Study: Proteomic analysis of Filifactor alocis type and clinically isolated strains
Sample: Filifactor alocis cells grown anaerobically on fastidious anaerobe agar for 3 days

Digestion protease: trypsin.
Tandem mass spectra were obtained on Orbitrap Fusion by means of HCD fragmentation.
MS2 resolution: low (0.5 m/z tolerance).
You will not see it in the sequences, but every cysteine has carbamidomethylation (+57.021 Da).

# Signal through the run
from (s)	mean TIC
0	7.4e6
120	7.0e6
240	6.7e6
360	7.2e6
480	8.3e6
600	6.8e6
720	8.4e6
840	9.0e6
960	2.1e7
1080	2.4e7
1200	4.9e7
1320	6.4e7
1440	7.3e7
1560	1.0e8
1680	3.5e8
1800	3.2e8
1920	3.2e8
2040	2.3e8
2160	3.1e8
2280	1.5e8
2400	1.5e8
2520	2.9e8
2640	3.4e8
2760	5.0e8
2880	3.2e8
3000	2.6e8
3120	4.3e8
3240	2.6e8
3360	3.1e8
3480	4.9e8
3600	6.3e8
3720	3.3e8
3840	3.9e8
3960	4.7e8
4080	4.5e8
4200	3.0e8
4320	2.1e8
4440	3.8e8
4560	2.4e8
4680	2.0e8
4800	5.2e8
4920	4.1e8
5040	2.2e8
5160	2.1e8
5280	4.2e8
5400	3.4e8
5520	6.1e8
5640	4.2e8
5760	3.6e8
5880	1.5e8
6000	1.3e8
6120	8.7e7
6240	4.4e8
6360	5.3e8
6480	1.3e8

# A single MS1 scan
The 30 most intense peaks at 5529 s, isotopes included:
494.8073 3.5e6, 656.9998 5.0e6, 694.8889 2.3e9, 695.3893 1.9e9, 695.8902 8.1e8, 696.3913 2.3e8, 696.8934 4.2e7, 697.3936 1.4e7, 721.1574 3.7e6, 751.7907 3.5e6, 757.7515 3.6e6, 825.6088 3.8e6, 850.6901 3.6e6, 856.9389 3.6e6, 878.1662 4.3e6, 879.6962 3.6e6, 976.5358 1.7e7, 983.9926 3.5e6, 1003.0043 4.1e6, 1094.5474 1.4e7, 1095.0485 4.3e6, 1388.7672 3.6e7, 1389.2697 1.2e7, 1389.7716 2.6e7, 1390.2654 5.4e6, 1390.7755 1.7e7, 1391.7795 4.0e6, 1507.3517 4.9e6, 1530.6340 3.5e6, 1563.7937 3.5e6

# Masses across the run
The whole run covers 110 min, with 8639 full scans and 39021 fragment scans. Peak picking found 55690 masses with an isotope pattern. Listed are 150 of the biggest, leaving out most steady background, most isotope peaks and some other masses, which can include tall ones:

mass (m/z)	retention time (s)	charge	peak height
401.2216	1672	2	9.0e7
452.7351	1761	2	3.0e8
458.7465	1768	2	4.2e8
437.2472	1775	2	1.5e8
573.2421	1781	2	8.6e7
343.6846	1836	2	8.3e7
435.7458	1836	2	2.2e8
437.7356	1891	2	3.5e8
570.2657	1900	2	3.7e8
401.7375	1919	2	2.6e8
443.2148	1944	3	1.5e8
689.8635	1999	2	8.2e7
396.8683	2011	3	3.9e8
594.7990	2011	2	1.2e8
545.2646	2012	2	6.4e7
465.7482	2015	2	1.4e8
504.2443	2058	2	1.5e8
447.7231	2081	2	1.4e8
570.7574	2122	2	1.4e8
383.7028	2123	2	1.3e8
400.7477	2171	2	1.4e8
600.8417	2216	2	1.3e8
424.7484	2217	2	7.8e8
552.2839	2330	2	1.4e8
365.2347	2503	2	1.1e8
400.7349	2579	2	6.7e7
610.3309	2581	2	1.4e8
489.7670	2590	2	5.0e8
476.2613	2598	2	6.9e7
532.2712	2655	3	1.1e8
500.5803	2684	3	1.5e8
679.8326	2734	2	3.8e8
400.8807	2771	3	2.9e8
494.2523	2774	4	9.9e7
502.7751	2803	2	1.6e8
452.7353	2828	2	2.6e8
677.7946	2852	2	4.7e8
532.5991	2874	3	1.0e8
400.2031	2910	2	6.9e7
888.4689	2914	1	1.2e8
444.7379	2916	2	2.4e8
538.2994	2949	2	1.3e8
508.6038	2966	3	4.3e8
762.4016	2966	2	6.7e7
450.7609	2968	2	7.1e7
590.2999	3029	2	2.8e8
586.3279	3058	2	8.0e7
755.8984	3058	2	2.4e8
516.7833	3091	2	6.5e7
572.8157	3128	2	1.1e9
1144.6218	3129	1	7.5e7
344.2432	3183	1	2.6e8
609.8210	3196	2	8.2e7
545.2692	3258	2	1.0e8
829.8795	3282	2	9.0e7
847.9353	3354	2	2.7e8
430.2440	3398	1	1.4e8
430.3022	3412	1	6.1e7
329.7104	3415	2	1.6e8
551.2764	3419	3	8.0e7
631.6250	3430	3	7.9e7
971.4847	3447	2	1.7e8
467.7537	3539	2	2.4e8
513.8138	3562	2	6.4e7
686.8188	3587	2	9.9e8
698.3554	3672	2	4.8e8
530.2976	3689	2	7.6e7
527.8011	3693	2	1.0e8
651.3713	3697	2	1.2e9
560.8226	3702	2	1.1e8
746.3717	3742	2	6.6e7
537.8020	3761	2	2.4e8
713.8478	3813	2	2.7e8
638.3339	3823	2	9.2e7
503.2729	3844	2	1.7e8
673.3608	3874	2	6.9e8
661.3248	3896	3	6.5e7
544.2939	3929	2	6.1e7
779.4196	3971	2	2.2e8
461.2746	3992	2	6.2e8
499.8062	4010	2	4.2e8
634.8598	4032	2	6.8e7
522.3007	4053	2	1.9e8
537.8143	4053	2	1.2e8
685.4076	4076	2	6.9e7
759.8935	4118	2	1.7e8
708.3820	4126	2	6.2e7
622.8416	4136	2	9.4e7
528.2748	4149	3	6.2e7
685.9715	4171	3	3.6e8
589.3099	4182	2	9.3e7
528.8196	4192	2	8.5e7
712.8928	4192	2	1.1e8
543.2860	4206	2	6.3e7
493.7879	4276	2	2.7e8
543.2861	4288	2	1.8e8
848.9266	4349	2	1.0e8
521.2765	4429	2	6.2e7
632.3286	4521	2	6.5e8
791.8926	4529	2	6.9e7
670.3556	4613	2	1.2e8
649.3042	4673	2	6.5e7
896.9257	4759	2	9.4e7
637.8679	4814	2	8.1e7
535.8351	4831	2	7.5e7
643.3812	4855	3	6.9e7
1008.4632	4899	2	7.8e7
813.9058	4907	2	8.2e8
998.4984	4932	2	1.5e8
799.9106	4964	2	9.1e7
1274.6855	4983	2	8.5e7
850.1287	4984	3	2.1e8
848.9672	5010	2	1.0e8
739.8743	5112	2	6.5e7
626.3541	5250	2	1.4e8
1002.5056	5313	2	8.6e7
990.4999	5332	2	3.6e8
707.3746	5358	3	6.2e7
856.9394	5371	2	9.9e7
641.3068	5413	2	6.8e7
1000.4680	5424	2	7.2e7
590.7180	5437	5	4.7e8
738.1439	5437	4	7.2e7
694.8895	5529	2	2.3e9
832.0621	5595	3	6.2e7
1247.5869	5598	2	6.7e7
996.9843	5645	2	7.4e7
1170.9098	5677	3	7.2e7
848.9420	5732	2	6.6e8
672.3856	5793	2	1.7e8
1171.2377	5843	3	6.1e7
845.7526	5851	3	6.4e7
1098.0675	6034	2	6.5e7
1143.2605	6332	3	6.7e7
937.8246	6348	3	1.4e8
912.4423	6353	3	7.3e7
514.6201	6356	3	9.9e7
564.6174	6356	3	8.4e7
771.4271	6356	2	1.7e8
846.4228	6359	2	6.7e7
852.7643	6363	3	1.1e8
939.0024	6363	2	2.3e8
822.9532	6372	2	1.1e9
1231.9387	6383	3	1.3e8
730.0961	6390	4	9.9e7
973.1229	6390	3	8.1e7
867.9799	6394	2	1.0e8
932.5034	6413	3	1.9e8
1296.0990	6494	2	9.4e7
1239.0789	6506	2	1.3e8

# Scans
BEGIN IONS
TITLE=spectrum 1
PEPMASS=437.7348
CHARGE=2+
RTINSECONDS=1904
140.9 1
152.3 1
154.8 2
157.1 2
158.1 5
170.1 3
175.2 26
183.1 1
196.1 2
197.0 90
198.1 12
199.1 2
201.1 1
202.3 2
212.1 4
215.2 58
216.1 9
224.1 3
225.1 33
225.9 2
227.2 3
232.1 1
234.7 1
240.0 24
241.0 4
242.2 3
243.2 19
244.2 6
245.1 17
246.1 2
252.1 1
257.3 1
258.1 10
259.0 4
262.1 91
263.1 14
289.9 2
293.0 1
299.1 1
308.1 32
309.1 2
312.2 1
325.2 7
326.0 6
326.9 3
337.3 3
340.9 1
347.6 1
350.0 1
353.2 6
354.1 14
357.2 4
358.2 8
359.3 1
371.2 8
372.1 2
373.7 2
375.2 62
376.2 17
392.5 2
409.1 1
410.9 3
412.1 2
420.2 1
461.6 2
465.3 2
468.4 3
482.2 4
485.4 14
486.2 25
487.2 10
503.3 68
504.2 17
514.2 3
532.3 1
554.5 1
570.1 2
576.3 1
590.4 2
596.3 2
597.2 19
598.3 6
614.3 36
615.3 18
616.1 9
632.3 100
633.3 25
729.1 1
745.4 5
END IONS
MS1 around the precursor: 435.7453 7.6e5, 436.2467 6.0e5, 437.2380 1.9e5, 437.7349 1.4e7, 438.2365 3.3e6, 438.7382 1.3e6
Best match: ELEQISR - 99%
From: Glutamate dehydrogenase (gluD, D6GU59)
Identified fragments:
| m/z | ion |
|---|---|
| 175.2 | y1 |
| 262.1 | y2 |
| 375.2 | y3 |
| 503.3 | y4 |
| 632.3 | y5 |
| 745.4 | y6 |
| 372.1 | b3 |
| 158.1 | y1-NH3 |
| 245.1 | y2-NH3 |
| 357.2 | y3-H2O |
| 358.2 | y3-NH3 |
| 225.1 | b2-H2O |
| 354.1 | b3-H2O |
| 482.2 | b4-H2O |
| 596.3 | b5-NH3 |
| 215.2 | a2 |
| 243.2 | b2 or y4-H2O++ |
| 359.3 | y3-NH3 M+1 |
| 376.2 | y3 M+1 |
| 504.2 | y4 M+1 |
| 633.3 | y5 M+1 |

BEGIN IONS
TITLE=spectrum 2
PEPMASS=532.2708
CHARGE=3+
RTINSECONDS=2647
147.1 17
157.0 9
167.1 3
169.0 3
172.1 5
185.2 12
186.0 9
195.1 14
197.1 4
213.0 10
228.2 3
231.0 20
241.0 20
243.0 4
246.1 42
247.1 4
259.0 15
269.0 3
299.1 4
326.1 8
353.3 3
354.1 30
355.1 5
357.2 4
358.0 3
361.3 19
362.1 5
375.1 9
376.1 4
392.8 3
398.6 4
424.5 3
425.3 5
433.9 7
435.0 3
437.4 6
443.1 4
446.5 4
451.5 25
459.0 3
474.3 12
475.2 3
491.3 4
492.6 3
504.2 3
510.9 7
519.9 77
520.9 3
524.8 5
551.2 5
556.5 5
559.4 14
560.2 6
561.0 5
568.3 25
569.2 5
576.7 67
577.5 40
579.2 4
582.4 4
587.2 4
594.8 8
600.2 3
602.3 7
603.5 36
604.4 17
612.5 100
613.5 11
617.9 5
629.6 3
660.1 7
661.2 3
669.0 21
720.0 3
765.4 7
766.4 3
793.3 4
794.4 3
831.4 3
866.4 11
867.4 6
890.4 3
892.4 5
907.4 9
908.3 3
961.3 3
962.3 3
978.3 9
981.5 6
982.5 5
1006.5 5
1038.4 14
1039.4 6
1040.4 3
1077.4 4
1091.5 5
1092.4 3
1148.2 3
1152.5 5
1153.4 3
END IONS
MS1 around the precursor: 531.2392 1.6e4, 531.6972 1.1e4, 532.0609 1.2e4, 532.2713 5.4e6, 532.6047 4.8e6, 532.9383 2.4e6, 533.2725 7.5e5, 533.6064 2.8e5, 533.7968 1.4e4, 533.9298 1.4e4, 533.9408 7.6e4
Best match: EELANGDTYKVEVK - 99%
From: Copper amine oxidase domain protein (HMPREF0389_01225, D6GSY8)
Identified fragments:
| m/z | ion |
|---|---|
| 147.1 | y1 |
| 246.1 | y2 |
| 375.1 | y3 |
| 474.3 | y4 |
| 602.3 | y5 |
| 765.4 | y6 |
| 866.4 | y7 |
| 981.5 | y8 |
| 491.3 | y8++ |
| 1038.4 | y9 |
| 519.9 | y9++ |
| 1152.5 | y10 |
| 576.7 | y10++ |
| 612.5 | y11++ |
| 669.0 | y12++ |
| 259.0 | b2 |
| 443.1 | b4 |
| 241.0 | b2-H2O |
| 354.1 | b3-H2O |
| 231.0 | a2 |
| 568.3 | y10-NH3++ or y10-H2O++ |
| 355.1 | b3-H2O M+1 |
| 475.2 | y4 M+1 |
| 766.4 | y6 M+1 |
| 867.4 | y7 M+1 |
| 982.5 | y8 M+1 |
| 1039.4 | y9 M+1 |
| 1153.4 | y10 M+1 |

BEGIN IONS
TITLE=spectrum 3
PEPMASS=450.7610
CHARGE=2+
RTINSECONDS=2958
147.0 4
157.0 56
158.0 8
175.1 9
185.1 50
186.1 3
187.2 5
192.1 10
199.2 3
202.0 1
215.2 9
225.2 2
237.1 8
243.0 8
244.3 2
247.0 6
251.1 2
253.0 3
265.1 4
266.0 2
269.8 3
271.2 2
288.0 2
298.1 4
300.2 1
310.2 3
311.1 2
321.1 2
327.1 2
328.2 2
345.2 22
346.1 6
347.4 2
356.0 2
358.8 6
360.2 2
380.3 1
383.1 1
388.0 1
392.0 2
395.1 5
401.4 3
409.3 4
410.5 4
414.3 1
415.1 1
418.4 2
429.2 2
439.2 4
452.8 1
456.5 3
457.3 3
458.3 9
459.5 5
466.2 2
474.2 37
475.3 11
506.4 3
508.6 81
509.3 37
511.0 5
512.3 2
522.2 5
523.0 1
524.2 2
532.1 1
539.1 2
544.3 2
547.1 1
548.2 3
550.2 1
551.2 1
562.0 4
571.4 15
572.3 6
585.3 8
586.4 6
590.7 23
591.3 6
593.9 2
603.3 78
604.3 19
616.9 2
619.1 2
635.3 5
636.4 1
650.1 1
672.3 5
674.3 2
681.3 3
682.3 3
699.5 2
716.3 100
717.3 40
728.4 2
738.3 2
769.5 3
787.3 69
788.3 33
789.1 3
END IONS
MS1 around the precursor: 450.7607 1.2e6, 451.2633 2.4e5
Best match: IAIEEGLR - 99%
From: Elongation factor Tu (tuf, E8RK92)
Identified fragments:
| m/z | ion |
|---|---|
| 175.1 | y1 |
| 345.2 | y3 |
| 474.2 | y4 |
| 603.3 | y5 |
| 716.3 | y6 |
| 787.3 | y7 |
| 185.1 | b2 |
| 298.1 | b3 |
| 769.5 | y7-H2O |
| 409.3 | b4-H2O |
| 157.0 | a2 |
| 475.3 | y4 M+1 |
| 604.3 | y5 M+1 |
| 717.3 | y6 M+1 |
| 788.3 | y7 M+1 |

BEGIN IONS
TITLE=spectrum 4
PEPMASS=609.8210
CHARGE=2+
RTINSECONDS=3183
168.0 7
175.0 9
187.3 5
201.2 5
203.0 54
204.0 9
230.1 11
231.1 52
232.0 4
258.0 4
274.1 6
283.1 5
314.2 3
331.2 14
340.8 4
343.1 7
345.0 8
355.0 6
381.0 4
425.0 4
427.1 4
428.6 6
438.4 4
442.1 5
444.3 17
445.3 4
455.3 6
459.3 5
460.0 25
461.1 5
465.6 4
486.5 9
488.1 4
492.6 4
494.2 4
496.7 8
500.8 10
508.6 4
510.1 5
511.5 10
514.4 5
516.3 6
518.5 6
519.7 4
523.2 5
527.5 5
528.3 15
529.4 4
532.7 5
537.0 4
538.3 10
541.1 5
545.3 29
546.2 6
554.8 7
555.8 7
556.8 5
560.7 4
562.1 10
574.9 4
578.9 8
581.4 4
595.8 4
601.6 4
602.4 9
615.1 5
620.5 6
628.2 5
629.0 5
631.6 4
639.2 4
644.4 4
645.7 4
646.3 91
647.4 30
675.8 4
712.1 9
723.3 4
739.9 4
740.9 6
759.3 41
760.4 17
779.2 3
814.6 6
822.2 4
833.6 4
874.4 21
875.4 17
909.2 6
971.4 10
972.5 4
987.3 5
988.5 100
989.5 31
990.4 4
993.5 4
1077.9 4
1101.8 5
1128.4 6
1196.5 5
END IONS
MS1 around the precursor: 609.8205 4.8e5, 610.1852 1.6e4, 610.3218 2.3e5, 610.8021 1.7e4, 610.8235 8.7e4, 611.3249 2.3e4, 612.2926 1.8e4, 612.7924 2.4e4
Best match: TENDITTLGVR - 99%
From: TRAP transporter solute receptor, TAXI family (HMPREF0389_00704, D6GPT1)
Identified fragments:
| m/z | ion |
|---|---|
| 175.0 | y1 |
| 274.1 | y2 |
| 331.2 | y3 |
| 444.3 | y4 |
| 545.3 | y5 |
| 646.3 | y6 |
| 759.3 | y7 |
| 874.4 | y8 |
| 988.5 | y9 |
| 231.1 | b2 |
| 345.0 | b3 |
| 460.0 | b4 |
| 528.3 | y5-NH3 |
| 971.4 | y9-NH3 |
| 442.1 | b4-H2O |
| 203.0 | a2 |
| 445.3 | y4 M+1 |
| 461.1 | b4 M+1 |
| 529.4 | y5-NH3 M+1 |
| 546.2 | y5 M+1 |
| 647.4 | y6 M+1 |
| 760.4 | y7 M+1 |
| 972.5 | y9-NH3 M+1 |
| 989.5 | y9 M+1 |

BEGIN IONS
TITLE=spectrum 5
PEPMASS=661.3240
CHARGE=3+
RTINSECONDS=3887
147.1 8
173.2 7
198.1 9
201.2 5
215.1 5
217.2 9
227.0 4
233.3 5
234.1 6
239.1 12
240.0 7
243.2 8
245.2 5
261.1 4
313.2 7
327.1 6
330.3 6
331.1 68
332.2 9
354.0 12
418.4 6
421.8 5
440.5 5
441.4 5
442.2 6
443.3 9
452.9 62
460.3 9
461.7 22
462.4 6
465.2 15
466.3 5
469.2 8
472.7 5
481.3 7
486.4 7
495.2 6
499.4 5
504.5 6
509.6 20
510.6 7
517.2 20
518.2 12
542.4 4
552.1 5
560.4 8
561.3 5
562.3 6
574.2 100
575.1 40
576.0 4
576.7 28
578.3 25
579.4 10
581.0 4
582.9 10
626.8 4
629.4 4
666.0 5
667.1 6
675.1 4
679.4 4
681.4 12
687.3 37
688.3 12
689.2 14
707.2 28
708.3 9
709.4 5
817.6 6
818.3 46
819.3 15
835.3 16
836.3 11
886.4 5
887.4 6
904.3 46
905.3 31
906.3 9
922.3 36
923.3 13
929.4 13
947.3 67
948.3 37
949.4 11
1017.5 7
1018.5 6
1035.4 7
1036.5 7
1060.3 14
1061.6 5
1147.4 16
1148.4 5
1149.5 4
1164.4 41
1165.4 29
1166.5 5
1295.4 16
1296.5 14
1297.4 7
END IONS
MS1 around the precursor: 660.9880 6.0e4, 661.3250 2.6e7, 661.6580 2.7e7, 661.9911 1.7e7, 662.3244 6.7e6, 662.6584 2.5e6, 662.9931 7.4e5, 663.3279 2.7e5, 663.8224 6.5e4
Best match: HTPEIEQSIEMIGGEPSK - 99%
From: N-acetyl-gamma-glutamyl-phosphate reductase (argC, D6GTX7)
Identified fragments:
| m/z | ion |
|---|---|
| 147.1 | y1 |
| 234.1 | y2 |
| 331.1 | y3 |
| 517.2 | y5 |
| 574.2 | y6 |
| 687.3 | y7 |
| 818.3 | y8 |
| 947.3 | y9 |
| 1060.3 | y10 |
| 1147.4 | y11 |
| 239.1 | b2 |
| 578.3 | b5 |
| 707.2 | b6 |
| 354.0 | b6++ |
| 835.3 | b7 |
| 922.3 | b8 |
| 461.7 | b8++ |
| 1035.4 | b9 |
| 1164.4 | b10 |
| 582.9 | b10++ |
| 1295.4 | b11 |
| 313.2 | y3-H2O |
| 442.2 | y4-H2O |
| 929.4 | y9-H2O |
| 689.2 | b6-H2O |
| 904.3 | b8-H2O |
| 465.2 | b4 or y9-H2O++ |
| 575.1 | y6 M+1 |
| 579.4 | b5 M+1 |
| 688.3 | y7 M+1 |
| 708.3 | b6 M+1 |
| 819.3 | y8 M+1 |
| 905.3 | b8-H2O M+1 |
| 923.3 | b8 M+1 |
| 948.3 | y9 M+1 |
| 1148.4 | y11 M+1 |
| 1165.4 | b10 M+1 |
| 1296.5 | b11 M+1 |

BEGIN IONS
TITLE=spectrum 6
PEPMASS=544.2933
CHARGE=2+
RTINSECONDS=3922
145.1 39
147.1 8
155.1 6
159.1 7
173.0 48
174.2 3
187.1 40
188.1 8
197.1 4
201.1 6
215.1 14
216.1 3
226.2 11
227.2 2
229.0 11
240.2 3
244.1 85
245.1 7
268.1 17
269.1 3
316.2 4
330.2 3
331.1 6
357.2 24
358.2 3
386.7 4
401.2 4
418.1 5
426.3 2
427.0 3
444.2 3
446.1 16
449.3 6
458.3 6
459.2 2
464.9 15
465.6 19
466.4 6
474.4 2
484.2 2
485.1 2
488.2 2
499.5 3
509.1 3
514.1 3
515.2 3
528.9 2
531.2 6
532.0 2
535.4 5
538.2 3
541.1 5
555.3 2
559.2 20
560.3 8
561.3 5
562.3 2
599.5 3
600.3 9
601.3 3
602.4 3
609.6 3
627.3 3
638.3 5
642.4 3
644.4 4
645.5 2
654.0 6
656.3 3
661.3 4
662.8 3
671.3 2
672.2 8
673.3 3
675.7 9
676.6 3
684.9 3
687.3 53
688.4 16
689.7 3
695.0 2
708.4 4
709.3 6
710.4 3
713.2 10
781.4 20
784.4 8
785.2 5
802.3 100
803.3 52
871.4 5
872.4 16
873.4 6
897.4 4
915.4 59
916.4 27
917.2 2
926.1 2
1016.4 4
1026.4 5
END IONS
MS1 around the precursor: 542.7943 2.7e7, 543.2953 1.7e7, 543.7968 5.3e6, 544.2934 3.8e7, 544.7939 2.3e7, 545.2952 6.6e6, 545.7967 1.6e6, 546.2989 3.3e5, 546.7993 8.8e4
Best match: ATIDSGWLPK - 99%
From: Electron transfer flavoprotein FAD-binding domain protein (etfA, D6GPW9)
Identified fragments:
| m/z | ion |
|---|---|
| 147.1 | y1 |
| 244.1 | y2 |
| 357.2 | y3 |
| 600.3 | y5 |
| 687.3 | y6 |
| 802.3 | y7 |
| 915.4 | y8 |
| 1016.4 | y9 |
| 173.0 | b2 |
| 401.2 | b4 |
| 488.2 | b5 |
| 226.2 | y2-H2O |
| 784.4 | y7-H2O |
| 897.4 | y8-H2O |
| 268.1 | b3-H2O |
| 713.2 | b7-H2O |
| 145.1 | a2 |
| 159.1 | imm W |
| 358.2 | y3 M+1 |
| 601.3 | y5 M+1 |
| 688.4 | y6 M+1 |
| 803.3 | y7 M+1 |
| 916.4 | y8 M+1 |

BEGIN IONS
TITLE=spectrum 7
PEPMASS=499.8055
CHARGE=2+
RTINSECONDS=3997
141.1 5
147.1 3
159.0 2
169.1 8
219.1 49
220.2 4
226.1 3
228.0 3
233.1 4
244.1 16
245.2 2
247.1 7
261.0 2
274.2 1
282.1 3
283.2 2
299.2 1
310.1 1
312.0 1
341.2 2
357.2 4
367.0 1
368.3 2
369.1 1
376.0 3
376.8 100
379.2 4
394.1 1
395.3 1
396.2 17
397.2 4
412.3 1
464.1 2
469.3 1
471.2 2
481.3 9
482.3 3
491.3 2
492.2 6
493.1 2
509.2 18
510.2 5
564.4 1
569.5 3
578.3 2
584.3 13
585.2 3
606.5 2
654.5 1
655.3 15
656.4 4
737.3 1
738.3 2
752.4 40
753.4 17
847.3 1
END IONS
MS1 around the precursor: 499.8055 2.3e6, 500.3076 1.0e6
Best match: FVPALNIPK - 99%
From: Acetylornithine aminotransferase (argD, D6GTY0)
Identified fragments:
| m/z | ion |
|---|---|
| 147.1 | y1 |
| 244.1 | y2 |
| 357.2 | y3 |
| 471.2 | y4 |
| 584.3 | y5 |
| 655.3 | y6 |
| 752.4 | y7 |
| 376.8 | y7++ |
| 247.1 | b2 |
| 226.1 | y2-H2O |
| 738.3 | b7-NH3 |
| 219.1 | a2 |
| 585.2 | y5 M+1 |
| 656.4 | y6 M+1 |
| 753.4 | y7 M+1 |

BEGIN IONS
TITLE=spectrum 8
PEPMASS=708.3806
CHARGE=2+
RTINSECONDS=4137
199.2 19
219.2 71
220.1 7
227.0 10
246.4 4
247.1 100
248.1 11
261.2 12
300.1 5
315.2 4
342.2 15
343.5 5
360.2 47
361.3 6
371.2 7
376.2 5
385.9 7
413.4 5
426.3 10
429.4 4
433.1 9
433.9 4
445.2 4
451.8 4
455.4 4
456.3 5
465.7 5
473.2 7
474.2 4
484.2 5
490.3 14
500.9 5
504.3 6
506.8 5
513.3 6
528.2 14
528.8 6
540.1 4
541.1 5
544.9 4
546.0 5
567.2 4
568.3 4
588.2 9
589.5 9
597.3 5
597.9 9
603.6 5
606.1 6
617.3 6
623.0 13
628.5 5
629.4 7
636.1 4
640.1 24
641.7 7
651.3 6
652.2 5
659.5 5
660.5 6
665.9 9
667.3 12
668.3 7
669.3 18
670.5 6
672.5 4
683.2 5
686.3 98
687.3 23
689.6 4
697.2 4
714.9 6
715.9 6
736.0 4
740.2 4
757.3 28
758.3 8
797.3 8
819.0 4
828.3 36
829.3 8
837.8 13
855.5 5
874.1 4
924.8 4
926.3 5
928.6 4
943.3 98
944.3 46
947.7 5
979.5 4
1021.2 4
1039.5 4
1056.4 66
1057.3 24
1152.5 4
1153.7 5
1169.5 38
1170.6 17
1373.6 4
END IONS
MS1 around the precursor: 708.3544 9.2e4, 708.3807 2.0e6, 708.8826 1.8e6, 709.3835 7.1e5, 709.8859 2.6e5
Best match: FVIIDAAPVNDNK - 99%
From: Basic membrane protein (HMPREF0389_01008, D6GQN3)
Identified fragments:
| m/z | ion |
|---|---|
| 261.2 | y2 |
| 376.2 | y3 |
| 490.3 | y4 |
| 686.3 | y6 |
| 757.3 | y7 |
| 828.3 | y8 |
| 943.3 | y9 |
| 1056.4 | y10 |
| 1169.5 | y11 |
| 247.1 | b2 |
| 360.2 | b3 |
| 473.2 | b4 |
| 588.2 | b5 |
| 669.3 | y6-NH3 |
| 1039.5 | y10-NH3 |
| 1152.5 | y11-NH3 |
| 342.2 | b3-H2O |
| 219.2 | a2 |
| 445.2 | a4 |
| 361.3 | b3 M+1 |
| 670.5 | y6-NH3 M+1 |
| 687.3 | y6 M+1 |
| 758.3 | y7 M+1 |
| 829.3 | y8 M+1 |
| 944.3 | y9 M+1 |
| 1057.3 | y10 M+1 |
| 1170.6 | y11 M+1 |

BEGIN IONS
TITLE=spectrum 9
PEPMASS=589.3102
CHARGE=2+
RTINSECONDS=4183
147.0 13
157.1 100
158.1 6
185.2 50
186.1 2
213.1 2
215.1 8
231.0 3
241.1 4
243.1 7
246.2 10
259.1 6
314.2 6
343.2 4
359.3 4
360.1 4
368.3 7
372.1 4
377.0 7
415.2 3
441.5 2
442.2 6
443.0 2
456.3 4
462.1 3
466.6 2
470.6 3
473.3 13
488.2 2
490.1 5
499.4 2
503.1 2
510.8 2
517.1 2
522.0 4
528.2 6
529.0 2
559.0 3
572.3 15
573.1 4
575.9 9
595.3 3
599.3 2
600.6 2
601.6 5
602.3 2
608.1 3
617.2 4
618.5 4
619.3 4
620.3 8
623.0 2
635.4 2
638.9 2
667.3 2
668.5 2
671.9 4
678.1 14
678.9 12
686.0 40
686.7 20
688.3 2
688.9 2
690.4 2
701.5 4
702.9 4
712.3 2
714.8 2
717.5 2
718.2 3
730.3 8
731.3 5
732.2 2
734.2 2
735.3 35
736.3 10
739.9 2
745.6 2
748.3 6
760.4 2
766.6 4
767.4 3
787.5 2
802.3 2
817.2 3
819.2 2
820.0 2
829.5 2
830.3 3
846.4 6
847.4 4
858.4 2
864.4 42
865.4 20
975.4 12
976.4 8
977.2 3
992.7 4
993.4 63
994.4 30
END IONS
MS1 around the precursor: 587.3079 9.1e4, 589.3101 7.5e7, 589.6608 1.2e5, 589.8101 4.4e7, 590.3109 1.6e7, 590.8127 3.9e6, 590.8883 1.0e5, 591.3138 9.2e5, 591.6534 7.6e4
Best match: ALEEFDNLVK - 99%
From: Amidinotransferase family protein (HMPREF0389_00349, D6GRZ3)
Identified fragments:
| m/z | ion |
|---|---|
| 147.0 | y1 |
| 246.2 | y2 |
| 359.3 | y3 |
| 473.3 | y4 |
| 735.3 | y6 |
| 864.4 | y7 |
| 993.4 | y8 |
| 185.2 | b2 |
| 314.2 | b3 |
| 819.2 | b7 |
| 846.4 | y7-H2O |
| 975.4 | y8-H2O |
| 572.3 | b5-H2O |
| 157.1 | a2 |
| 415.2 | a4 |
| 736.3 | y6 M+1 |
| 865.4 | y7 M+1 |
| 994.4 | y8 M+1 |

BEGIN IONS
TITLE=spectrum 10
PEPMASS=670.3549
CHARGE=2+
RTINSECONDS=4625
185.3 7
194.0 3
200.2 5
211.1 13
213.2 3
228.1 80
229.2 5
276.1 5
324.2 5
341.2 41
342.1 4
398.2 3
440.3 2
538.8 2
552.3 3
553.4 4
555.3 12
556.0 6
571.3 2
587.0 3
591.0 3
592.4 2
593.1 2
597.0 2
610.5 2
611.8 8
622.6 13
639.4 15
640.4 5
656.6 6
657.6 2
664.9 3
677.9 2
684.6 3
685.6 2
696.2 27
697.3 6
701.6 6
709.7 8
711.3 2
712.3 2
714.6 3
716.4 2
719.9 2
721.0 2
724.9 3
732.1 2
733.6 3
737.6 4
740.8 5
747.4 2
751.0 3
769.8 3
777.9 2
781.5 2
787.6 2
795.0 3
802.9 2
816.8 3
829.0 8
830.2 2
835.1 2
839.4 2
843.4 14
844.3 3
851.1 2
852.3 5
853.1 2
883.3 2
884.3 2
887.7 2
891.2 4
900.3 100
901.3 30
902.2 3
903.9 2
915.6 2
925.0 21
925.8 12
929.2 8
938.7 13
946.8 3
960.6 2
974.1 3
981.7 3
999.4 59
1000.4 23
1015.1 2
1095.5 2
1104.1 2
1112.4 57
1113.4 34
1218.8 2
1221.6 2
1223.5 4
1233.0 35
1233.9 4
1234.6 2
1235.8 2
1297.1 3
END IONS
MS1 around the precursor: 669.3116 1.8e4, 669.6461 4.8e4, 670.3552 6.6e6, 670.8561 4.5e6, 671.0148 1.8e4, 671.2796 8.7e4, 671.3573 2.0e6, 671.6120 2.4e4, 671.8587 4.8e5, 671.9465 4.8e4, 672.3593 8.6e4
Best match: VQLVGFGSFETR - 99%
From: DNA-binding protein HU (hup, D6GS02)
Identified fragments:
| m/z | ion |
|---|---|
| 276.1 | y2 |
| 552.3 | y4 |
| 639.4 | y5 |
| 696.2 | y6 |
| 843.4 | y7 |
| 900.3 | y8 |
| 999.4 | y9 |
| 1112.4 | y10 |
| 228.1 | b2 |
| 341.2 | b3 |
| 1095.5 | y10-NH3 |
| 211.1 | b2-NH3 |
| 324.2 | b3-NH3 |
| 640.4 | y5 M+1 |
| 697.3 | y6 M+1 |
| 844.3 | y7 M+1 |
| 901.3 | y8 M+1 |
| 1000.4 | y9 M+1 |
| 1113.4 | y10 M+1 |

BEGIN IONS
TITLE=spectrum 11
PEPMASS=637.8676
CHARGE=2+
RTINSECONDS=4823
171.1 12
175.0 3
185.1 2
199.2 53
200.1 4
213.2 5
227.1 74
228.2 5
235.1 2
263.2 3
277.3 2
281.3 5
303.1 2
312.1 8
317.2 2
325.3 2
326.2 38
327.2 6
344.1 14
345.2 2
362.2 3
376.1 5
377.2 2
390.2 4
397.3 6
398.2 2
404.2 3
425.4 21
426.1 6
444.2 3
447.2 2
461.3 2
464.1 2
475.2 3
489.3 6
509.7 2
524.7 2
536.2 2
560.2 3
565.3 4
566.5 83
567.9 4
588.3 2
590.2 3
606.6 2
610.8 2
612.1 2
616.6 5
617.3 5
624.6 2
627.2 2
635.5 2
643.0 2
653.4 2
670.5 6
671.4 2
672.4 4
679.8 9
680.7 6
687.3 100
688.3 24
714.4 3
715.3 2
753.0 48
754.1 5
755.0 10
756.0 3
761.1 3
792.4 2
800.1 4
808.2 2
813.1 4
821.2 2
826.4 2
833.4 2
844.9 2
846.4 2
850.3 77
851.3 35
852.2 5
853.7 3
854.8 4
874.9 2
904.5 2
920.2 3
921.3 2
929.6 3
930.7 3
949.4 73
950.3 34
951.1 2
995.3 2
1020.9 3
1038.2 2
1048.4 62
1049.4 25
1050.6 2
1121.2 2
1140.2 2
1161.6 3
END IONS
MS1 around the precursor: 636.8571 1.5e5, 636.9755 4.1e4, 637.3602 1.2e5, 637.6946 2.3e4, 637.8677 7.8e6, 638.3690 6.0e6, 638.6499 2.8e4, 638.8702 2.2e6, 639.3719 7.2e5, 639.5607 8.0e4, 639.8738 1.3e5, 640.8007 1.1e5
Best match: LLVVYPWTQR - 99%
Identified fragments:
| m/z | ion |
|---|---|
| 175.0 | y1 |
| 303.1 | y2 |
| 404.2 | y3 |
| 590.2 | y4 |
| 687.3 | y5 |
| 344.1 | y5++ |
| 850.3 | y6 |
| 949.4 | y7 |
| 1048.4 | y8 |
| 1161.6 | y9 |
| 227.1 | b2 |
| 326.2 | b3 |
| 588.3 | b5 |
| 833.4 | y6-NH3 |
| 199.2 | a2 |
| 397.3 | a4 |
| 425.4 | y6++ or b4 |
| 688.3 | y5 M+1 |
| 851.3 | y6 M+1 |
| 950.3 | y7 M+1 |
| 1049.4 | y8 M+1 |

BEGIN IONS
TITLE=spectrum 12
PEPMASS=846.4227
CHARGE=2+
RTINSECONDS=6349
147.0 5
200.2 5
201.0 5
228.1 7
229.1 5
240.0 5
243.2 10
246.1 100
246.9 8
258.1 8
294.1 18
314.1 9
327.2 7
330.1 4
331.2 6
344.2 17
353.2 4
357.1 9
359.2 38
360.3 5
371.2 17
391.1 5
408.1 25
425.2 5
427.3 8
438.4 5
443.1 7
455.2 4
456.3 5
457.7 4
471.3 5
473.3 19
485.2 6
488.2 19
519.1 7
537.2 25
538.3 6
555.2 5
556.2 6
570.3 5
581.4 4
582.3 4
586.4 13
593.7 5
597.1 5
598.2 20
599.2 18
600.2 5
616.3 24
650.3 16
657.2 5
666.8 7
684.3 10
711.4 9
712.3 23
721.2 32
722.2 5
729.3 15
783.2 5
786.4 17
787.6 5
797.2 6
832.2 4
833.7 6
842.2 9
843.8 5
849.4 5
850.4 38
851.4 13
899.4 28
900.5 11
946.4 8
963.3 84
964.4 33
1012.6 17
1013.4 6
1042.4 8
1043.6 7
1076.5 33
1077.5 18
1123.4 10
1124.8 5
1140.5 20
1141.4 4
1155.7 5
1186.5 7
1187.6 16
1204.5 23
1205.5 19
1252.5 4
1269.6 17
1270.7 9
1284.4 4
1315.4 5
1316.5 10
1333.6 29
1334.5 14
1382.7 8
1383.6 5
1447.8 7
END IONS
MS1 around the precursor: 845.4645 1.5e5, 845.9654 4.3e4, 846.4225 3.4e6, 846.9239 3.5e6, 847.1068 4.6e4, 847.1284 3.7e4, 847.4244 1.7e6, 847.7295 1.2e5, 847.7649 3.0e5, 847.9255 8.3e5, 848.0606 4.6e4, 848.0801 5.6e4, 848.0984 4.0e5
Best match: MNIEQILEAIENM[Oxidation]K - 99%
From: Large ribosomal subunit protein bL12 (rplL, D6GQ77)
Identified fragments:
| m/z | ion |
|---|---|
| 147.0 | y1 |
| 294.1 | y2 |
| 408.1 | y3 |
| 537.2 | y4 |
| 650.3 | y5 |
| 721.2 | y6 |
| 850.4 | y7 |
| 963.3 | y8 |
| 1076.5 | y9 |
| 1204.5 | y10 |
| 1333.6 | y11 |
| 246.1 | b2 |
| 359.2 | b3 |
| 488.2 | b4 |
| 616.3 | b5 |
| 729.3 | b6 |
| 842.2 | b7 |
| 1042.4 | b9 |
| 1155.7 | b10 |
| 391.1 | y3-NH3 |
| 519.1 | y4-H2O |
| 946.4 | y8-NH3 |
| 473.3 | y8-H2O++ |
| 1186.5 | y10-H2O |
| 1187.6 | y10-NH3 |
| 1316.5 | y11-NH3 |
| 228.1 | b2-H2O |
| 471.3 | b4-NH3 |
| 598.2 | b5-H2O |
| 711.4 | b6-H2O |
| 712.3 | b6-NH3 |
| 331.2 | a3 |
| 360.3 | b3 M+1 |
| 538.3 | y4 M+1 |
| 722.2 | y6 M+1 |
| 851.4 | y7 M+1 |
| 964.4 | y8 M+1 |
| 1077.5 | y9 M+1 |
| 1205.5 | y10 M+1 |
| 1334.5 | y11 M+1 |

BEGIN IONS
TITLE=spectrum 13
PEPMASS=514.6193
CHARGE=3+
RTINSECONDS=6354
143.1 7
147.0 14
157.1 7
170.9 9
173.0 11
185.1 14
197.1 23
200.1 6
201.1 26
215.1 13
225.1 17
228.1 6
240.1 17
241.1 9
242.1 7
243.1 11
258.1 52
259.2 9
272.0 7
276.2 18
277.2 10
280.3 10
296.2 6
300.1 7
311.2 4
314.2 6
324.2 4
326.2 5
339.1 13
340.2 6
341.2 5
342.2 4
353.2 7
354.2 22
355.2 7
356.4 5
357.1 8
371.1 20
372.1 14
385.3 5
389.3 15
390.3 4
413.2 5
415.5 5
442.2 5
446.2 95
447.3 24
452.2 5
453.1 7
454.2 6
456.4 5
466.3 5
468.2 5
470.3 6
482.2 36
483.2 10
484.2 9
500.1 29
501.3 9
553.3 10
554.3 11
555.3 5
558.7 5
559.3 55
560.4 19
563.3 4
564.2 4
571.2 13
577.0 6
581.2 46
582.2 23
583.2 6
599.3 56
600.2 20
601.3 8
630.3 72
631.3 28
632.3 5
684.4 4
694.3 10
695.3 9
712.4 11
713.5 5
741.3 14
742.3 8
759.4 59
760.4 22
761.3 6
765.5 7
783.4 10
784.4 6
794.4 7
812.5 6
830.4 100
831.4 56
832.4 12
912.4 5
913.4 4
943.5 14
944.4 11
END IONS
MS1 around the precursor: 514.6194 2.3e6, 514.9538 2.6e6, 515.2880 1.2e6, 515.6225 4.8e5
Best match: ELEQVLAEALGLEK - 99%
From: Arginine deiminase (arcA, D6GTZ4)
Identified fragments:
| m/z | ion |
|---|---|
| 147.0 | y1 |
| 276.2 | y2 |
| 389.3 | y3 |
| 446.2 | y4 |
| 559.3 | y5 |
| 280.3 | y5++ |
| 630.3 | y6 |
| 759.4 | y7 |
| 830.4 | y8 |
| 943.5 | y9 |
| 243.1 | b2 |
| 500.1 | b4 |
| 599.3 | b5 |
| 712.4 | b6 |
| 783.4 | b7 |
| 912.4 | b8 |
| 258.1 | y2-H2O |
| 741.3 | y7-H2O |
| 225.1 | b2-H2O |
| 354.2 | b3-H2O |
| 482.2 | b4-H2O |
| 581.2 | b5-H2O |
| 694.3 | b6-H2O |
| 215.1 | a2 |
| 571.2 | a5 |
| 355.2 | b3-H2O M+1 |
| 390.3 | y3 M+1 |
| 447.3 | y4 M+1 |
| 483.2 | b4-H2O M+1 |
| 501.3 | b4 M+1 |
| 560.4 | y5 M+1 |
| 582.2 | b5-H2O M+1 |
| 600.2 | b5 M+1 |
| 631.3 | y6 M+1 |
| 713.5 | b6 M+1 |
| 760.4 | y7 M+1 |
| 784.4 | b7 M+1 |
| 831.4 | y8 M+1 |
| 944.4 | y9 M+1 |

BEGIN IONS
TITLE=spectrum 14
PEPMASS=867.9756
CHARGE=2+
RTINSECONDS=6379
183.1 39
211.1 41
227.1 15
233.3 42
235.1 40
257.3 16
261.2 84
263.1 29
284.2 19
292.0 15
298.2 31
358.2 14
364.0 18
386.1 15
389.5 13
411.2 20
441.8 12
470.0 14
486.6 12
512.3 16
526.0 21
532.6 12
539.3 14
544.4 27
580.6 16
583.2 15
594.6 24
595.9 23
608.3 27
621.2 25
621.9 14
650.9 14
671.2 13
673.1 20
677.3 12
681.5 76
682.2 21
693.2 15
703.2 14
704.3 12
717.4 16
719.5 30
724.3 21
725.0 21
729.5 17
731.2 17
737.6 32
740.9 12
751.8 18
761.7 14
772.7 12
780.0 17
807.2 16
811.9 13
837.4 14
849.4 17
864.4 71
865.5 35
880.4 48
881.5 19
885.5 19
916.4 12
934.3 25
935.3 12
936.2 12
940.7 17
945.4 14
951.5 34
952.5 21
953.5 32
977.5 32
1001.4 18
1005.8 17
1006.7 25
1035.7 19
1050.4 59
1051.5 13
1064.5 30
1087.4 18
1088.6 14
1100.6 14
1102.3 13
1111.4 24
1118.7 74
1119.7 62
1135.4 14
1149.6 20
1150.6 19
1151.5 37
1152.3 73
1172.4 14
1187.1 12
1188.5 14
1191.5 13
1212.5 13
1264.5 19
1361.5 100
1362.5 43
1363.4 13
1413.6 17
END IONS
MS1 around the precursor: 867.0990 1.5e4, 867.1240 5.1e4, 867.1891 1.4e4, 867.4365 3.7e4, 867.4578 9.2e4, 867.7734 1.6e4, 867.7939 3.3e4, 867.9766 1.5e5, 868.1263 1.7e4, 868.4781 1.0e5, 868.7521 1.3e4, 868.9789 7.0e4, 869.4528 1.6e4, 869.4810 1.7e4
Best match: LFLPLSSLGDAFGLER - 99%
From: Copper amine oxidase domain protein (HMPREF0389_01546, D6GTV7)
Identified fragments:
| m/z | ion |
|---|---|
| 621.2 | y5 |
| 807.2 | y7 |
| 864.4 | y8 |
| 977.5 | y9 |
| 1064.5 | y10 |
| 1151.5 | y11 |
| 1264.5 | y12 |
| 1361.5 | y13 |
| 681.5 | y13++ |
| 261.2 | b2 |
| 671.2 | b6 |
| 233.3 | a2 |
| 865.5 | y8 M+1 |
| 1362.5 | y13 M+1 |

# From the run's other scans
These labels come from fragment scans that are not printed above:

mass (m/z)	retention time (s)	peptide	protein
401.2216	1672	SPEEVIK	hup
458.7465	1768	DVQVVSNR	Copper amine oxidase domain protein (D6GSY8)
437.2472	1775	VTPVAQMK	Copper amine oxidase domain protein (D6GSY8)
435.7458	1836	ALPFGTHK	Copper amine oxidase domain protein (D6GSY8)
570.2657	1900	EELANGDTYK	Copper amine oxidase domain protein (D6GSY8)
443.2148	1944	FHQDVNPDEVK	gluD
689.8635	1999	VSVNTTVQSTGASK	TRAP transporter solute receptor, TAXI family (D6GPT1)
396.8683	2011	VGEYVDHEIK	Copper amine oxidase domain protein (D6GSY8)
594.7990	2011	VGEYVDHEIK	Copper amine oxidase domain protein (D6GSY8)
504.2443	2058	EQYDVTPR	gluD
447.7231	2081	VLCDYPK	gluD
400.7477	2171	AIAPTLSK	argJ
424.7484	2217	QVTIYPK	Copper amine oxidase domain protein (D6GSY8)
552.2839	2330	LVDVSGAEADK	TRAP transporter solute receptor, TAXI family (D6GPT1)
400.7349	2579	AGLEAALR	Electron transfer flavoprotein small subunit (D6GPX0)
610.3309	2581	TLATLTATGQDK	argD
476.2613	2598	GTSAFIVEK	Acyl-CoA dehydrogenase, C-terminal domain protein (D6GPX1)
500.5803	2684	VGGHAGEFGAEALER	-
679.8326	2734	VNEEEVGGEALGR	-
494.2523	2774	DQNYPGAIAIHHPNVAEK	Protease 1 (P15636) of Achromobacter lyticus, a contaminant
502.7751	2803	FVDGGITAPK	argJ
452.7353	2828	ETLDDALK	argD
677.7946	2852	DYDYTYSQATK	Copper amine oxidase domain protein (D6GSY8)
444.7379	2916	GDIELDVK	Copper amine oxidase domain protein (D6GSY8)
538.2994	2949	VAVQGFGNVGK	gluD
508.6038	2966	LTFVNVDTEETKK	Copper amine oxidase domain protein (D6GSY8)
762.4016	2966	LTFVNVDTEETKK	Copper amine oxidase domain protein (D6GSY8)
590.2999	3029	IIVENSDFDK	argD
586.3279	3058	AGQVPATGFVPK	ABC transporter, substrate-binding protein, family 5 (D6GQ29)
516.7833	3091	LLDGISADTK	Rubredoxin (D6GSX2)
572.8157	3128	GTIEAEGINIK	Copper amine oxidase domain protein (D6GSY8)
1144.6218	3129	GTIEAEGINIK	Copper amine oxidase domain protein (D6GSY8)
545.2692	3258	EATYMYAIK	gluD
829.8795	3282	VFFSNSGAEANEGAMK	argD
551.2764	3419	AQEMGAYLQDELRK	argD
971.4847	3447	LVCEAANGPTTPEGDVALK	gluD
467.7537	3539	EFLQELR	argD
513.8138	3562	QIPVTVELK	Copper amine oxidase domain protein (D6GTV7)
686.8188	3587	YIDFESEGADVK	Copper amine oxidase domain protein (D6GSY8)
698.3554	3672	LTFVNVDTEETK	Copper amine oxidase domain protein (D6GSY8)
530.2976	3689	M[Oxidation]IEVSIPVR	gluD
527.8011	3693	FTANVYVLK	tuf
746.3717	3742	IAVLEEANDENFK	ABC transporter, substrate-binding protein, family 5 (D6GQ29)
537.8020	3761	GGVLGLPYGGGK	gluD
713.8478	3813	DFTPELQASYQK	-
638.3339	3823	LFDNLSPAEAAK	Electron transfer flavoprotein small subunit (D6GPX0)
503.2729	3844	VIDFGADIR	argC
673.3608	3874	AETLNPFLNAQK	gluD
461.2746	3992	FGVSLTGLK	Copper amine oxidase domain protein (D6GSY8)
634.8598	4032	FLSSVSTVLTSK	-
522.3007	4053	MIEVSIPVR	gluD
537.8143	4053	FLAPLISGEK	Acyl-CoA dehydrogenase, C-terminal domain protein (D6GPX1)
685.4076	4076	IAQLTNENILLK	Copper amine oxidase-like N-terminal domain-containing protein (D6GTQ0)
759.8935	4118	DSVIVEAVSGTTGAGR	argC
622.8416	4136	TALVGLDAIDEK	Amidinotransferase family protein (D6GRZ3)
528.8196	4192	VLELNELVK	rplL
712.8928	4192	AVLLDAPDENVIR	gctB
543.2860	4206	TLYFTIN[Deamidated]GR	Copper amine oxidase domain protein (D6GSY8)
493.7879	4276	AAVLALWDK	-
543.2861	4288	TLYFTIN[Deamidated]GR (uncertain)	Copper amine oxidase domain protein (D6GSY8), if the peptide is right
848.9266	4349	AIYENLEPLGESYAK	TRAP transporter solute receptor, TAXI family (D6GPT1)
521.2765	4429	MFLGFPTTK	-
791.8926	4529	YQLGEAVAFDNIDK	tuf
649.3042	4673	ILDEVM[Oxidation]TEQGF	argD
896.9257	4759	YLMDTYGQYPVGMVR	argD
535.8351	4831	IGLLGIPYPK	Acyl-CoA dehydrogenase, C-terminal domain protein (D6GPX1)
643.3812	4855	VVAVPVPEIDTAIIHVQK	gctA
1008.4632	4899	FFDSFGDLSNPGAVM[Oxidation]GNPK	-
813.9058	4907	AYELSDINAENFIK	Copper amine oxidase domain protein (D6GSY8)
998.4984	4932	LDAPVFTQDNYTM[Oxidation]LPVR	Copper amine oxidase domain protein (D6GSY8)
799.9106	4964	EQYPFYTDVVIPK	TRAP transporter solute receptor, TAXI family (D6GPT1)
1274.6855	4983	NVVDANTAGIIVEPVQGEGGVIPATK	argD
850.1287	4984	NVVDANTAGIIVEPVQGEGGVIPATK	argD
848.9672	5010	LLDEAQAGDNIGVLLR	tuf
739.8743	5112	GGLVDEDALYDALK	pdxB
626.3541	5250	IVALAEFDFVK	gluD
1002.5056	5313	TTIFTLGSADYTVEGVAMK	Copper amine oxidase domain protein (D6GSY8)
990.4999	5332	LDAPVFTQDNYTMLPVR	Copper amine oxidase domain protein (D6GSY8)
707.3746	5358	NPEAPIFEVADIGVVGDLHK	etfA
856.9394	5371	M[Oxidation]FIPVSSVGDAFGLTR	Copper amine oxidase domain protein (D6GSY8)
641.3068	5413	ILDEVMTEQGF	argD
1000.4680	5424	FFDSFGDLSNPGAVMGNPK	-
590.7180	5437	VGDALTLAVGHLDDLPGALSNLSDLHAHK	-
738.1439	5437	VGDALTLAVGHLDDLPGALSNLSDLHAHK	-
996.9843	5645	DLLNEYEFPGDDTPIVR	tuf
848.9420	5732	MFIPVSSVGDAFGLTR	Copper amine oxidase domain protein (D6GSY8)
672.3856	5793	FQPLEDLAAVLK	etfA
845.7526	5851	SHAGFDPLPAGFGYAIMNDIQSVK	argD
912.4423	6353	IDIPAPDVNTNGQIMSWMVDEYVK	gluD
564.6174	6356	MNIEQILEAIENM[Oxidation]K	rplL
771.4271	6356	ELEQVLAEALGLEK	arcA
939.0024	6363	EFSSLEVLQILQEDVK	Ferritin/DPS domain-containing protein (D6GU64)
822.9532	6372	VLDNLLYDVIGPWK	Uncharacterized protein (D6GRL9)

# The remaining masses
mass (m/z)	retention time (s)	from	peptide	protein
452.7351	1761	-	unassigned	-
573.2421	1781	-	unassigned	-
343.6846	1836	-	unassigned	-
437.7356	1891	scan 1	ELEQISR	gluD
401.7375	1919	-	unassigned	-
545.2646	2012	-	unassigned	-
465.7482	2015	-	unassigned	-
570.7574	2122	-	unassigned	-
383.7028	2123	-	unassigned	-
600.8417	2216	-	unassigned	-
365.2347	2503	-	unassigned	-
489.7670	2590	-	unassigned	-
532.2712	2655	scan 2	EELANGDTYKVEVK	Copper amine oxidase domain protein (D6GSY8)
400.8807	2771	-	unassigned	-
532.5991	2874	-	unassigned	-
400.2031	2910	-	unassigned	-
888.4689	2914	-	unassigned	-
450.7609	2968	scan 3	IAIEEGLR	tuf
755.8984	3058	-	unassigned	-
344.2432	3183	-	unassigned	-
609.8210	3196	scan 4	TENDITTLGVR	TRAP transporter solute receptor, TAXI family (D6GPT1)
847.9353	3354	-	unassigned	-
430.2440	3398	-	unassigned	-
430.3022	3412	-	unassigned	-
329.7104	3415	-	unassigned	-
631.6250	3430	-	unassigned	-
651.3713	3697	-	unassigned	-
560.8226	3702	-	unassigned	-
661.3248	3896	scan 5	HTPEIEQSIEMIGGEPSK	argC
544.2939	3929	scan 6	ATIDSGWLPK	etfA
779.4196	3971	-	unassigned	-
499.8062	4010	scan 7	FVPALNIPK	argD
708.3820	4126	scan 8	FVIIDAAPVNDNK	Basic membrane protein (D6GQN3)
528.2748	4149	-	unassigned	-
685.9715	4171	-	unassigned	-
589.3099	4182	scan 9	ALEEFDNLVK	Amidinotransferase family protein (D6GRZ3)
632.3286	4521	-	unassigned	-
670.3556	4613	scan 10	VQLVGFGSFETR	hup
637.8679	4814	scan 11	LLVVYPWTQR	-
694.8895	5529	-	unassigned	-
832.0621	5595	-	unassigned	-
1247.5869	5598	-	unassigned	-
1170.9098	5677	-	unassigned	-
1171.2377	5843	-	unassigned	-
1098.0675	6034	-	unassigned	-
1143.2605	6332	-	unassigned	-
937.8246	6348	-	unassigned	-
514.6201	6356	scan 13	ELEQVLAEALGLEK	arcA
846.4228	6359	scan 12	MNIEQILEAIENM[Oxidation]K	rplL
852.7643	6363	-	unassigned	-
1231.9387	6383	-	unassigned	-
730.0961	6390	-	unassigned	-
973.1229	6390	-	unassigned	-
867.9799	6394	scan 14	LFLPLSSLGDAFGLER	Copper amine oxidase domain protein (D6GTV7)
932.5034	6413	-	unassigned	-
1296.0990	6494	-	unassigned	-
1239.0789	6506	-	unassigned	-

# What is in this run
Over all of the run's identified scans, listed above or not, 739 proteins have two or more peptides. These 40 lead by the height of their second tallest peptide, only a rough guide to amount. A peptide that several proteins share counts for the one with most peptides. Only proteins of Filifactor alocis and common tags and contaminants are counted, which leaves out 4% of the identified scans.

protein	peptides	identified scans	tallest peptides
Copper amine oxidase domain protein (HMPREF0389_01225, D6GSY8)	83	708	1.1e9 9.9e8 8.2e8
Glutamate dehydrogenase (gluD, D6GU59)	59	455	1.7e9 6.9e8 3.5e8
Acetylornithine aminotransferase (argD, D6GTY0)	51	430	4.2e8 2.8e8 2.6e8
N-acetyl-gamma-glutamyl-phosphate reductase (argC, D6GTX7)	32	314	1.7e8 1.7e8 6.5e7
Arginine biosynthesis bifunctional protein ArgJ (argJ, D6GTX8)	34	250	1.6e8 1.4e8 3.8e7
Elongation factor Tu (tuf, E8RK92)	36	189	1.0e8 1.0e8 7.4e7
TRAP transporter solute receptor, TAXI family (HMPREF0389_00704, D6GPT1)	25	89	1.4e8 1.0e8 9.1e7
Amidinotransferase family protein (HMPREF0389_00349, D6GRZ3)	26	122	9.4e7 9.3e7 5.2e7
DNA-binding protein HU (hup, D6GS02)	7	36	1.2e8 9.0e7 5.8e6
Large ribosomal subunit protein bL12 (rplL, D6GQ77)	15	89	8.5e7 8.4e7 5.9e7
Acyl-CoA dehydrogenase, C-terminal domain protein (HMPREF0389_00744, D6GPX1)	28	147	1.2e8 7.5e7 6.9e7
Electron transfer flavoprotein small subunit (HMPREF0389_00743, D6GPX0)	19	135	9.2e7 6.7e7 2.5e7
ABC transporter, substrate-binding protein, family 5 (HMPREF0389_00804, D6GQ29)	32	198	8.0e7 6.6e7 3.1e7
Copper amine oxidase domain protein (HMPREF0389_01546, D6GTV7)	51	237	1.0e8 6.4e7 4.8e7
Electron transfer flavoprotein FAD-binding domain protein (etfA, D6GPW9)	24	103	1.7e8 6.2e7 6.1e7
Basic membrane protein (HMPREF0389_01008, D6GQN3)	24	152	6.2e7 6.1e7 3.4e7
Rubredoxin (HMPREF0389_01209, D6GSX2)	16	78	6.5e7 5.6e7 5.4e7
Copper amine oxidase-like N-terminal domain-containing protein (HMPREF0389_01489, D6GTQ0)	21	85	6.9e7 5.3e7 5.2e7
Protease 1 (P15636, Achromobacter lyticus), a common contaminant	23	92	9.9e7 5.1e7 3.4e7
Glutaconate CoA-transferase subunit A (gctA, D6GTN1)	24	115	6.9e7 4.9e7 4.4e7
Uncharacterized protein (HMPREF0389_00797, D6GQ22)	17	78	4.5e7 4.3e7 3.5e7
Desulfoferrodoxin ferrous iron-binding domain protein (HMPREF0389_00796, D6GQ21)	9	38	4.8e7 3.5e7 6.9e6
Acetylglutamate kinase (argB, D6GTX9)	27	141	4.3e7 3.2e7 2.9e7
2-oxoglutarate reductase (pdxB, D6GSV7)	15	63	6.5e7 3.0e7 2.3e7
R-phenyllactate dehydratase, medium subunit (fldB, D6GTN5)	37	145	2.8e7 2.8e7 2.2e7
Sugar-binding domain protein (HMPREF0389_00295, D6GRT9)	19	56	3.1e7 2.7e7 2.6e7
Uncharacterized protein (HMPREF0389_00225, D6GRL9)	21	129	1.1e9 2.4e7 2.1e7
Glutaconyl-CoA decarboxylase subunit gamma (HMPREF0389_01467, D6GTM9)	4	47	4.7e7 2.4e7 1.0e7
Copper amine oxidase domain protein (HMPREF0389_01545, D6GTV6)	21	77	3.4e7 2.2e7 1.5e7
Chaperonin GroEL (groEL, D6GT67)	39	188	5.2e7 2.1e7 1.9e7
Glutaconate CoA-transferase subunit B (gctB, D6GTN2)	20	64	1.1e8 2.1e7 1.2e7
Amino acid carrier protein (agcS, D6GT03)	8	22	4.1e7 2.0e7 6.8e6
Glutaconyl-CoA decarboxylase subunit alpha (gcdA, D6GTN3)	36	156	2.6e7 1.9e7 1.4e7
Copper amine oxidase-like N-terminal domain-containing protein (HMPREF0389_01643, D6GU53)	20	83	2.0e7 1.9e7 1.2e7
Arginine deiminase (arcA, D6GTZ4)	26	70	1.7e8 1.9e7 1.5e7
CoA binding domain protein (HMPREF0389_00226, D6GRM0)	23	81	1.9e7 1.8e7 1.6e7
Antioxidant, AhpC/TSA family (HMPREF0389_00768, D6GPZ4)	8	25	1.9e7 1.8e7 1.5e7
2-hydroxyglutaryl-CoA dehydratase D-component (hgdB, D6GTN6)	26	103	3.6e7 1.7e7 1.5e7
3-hydroxybutyryl-CoA dehydrogenase (HMPREF0389_00746, D6GPX3)	13	47	1.8e7 1.7e7 9.2e6
Ferritin/DPS domain-containing protein (HMPREF0389_01654, D6GU64)	5	9	2.3e8 1.7e7 5.7e6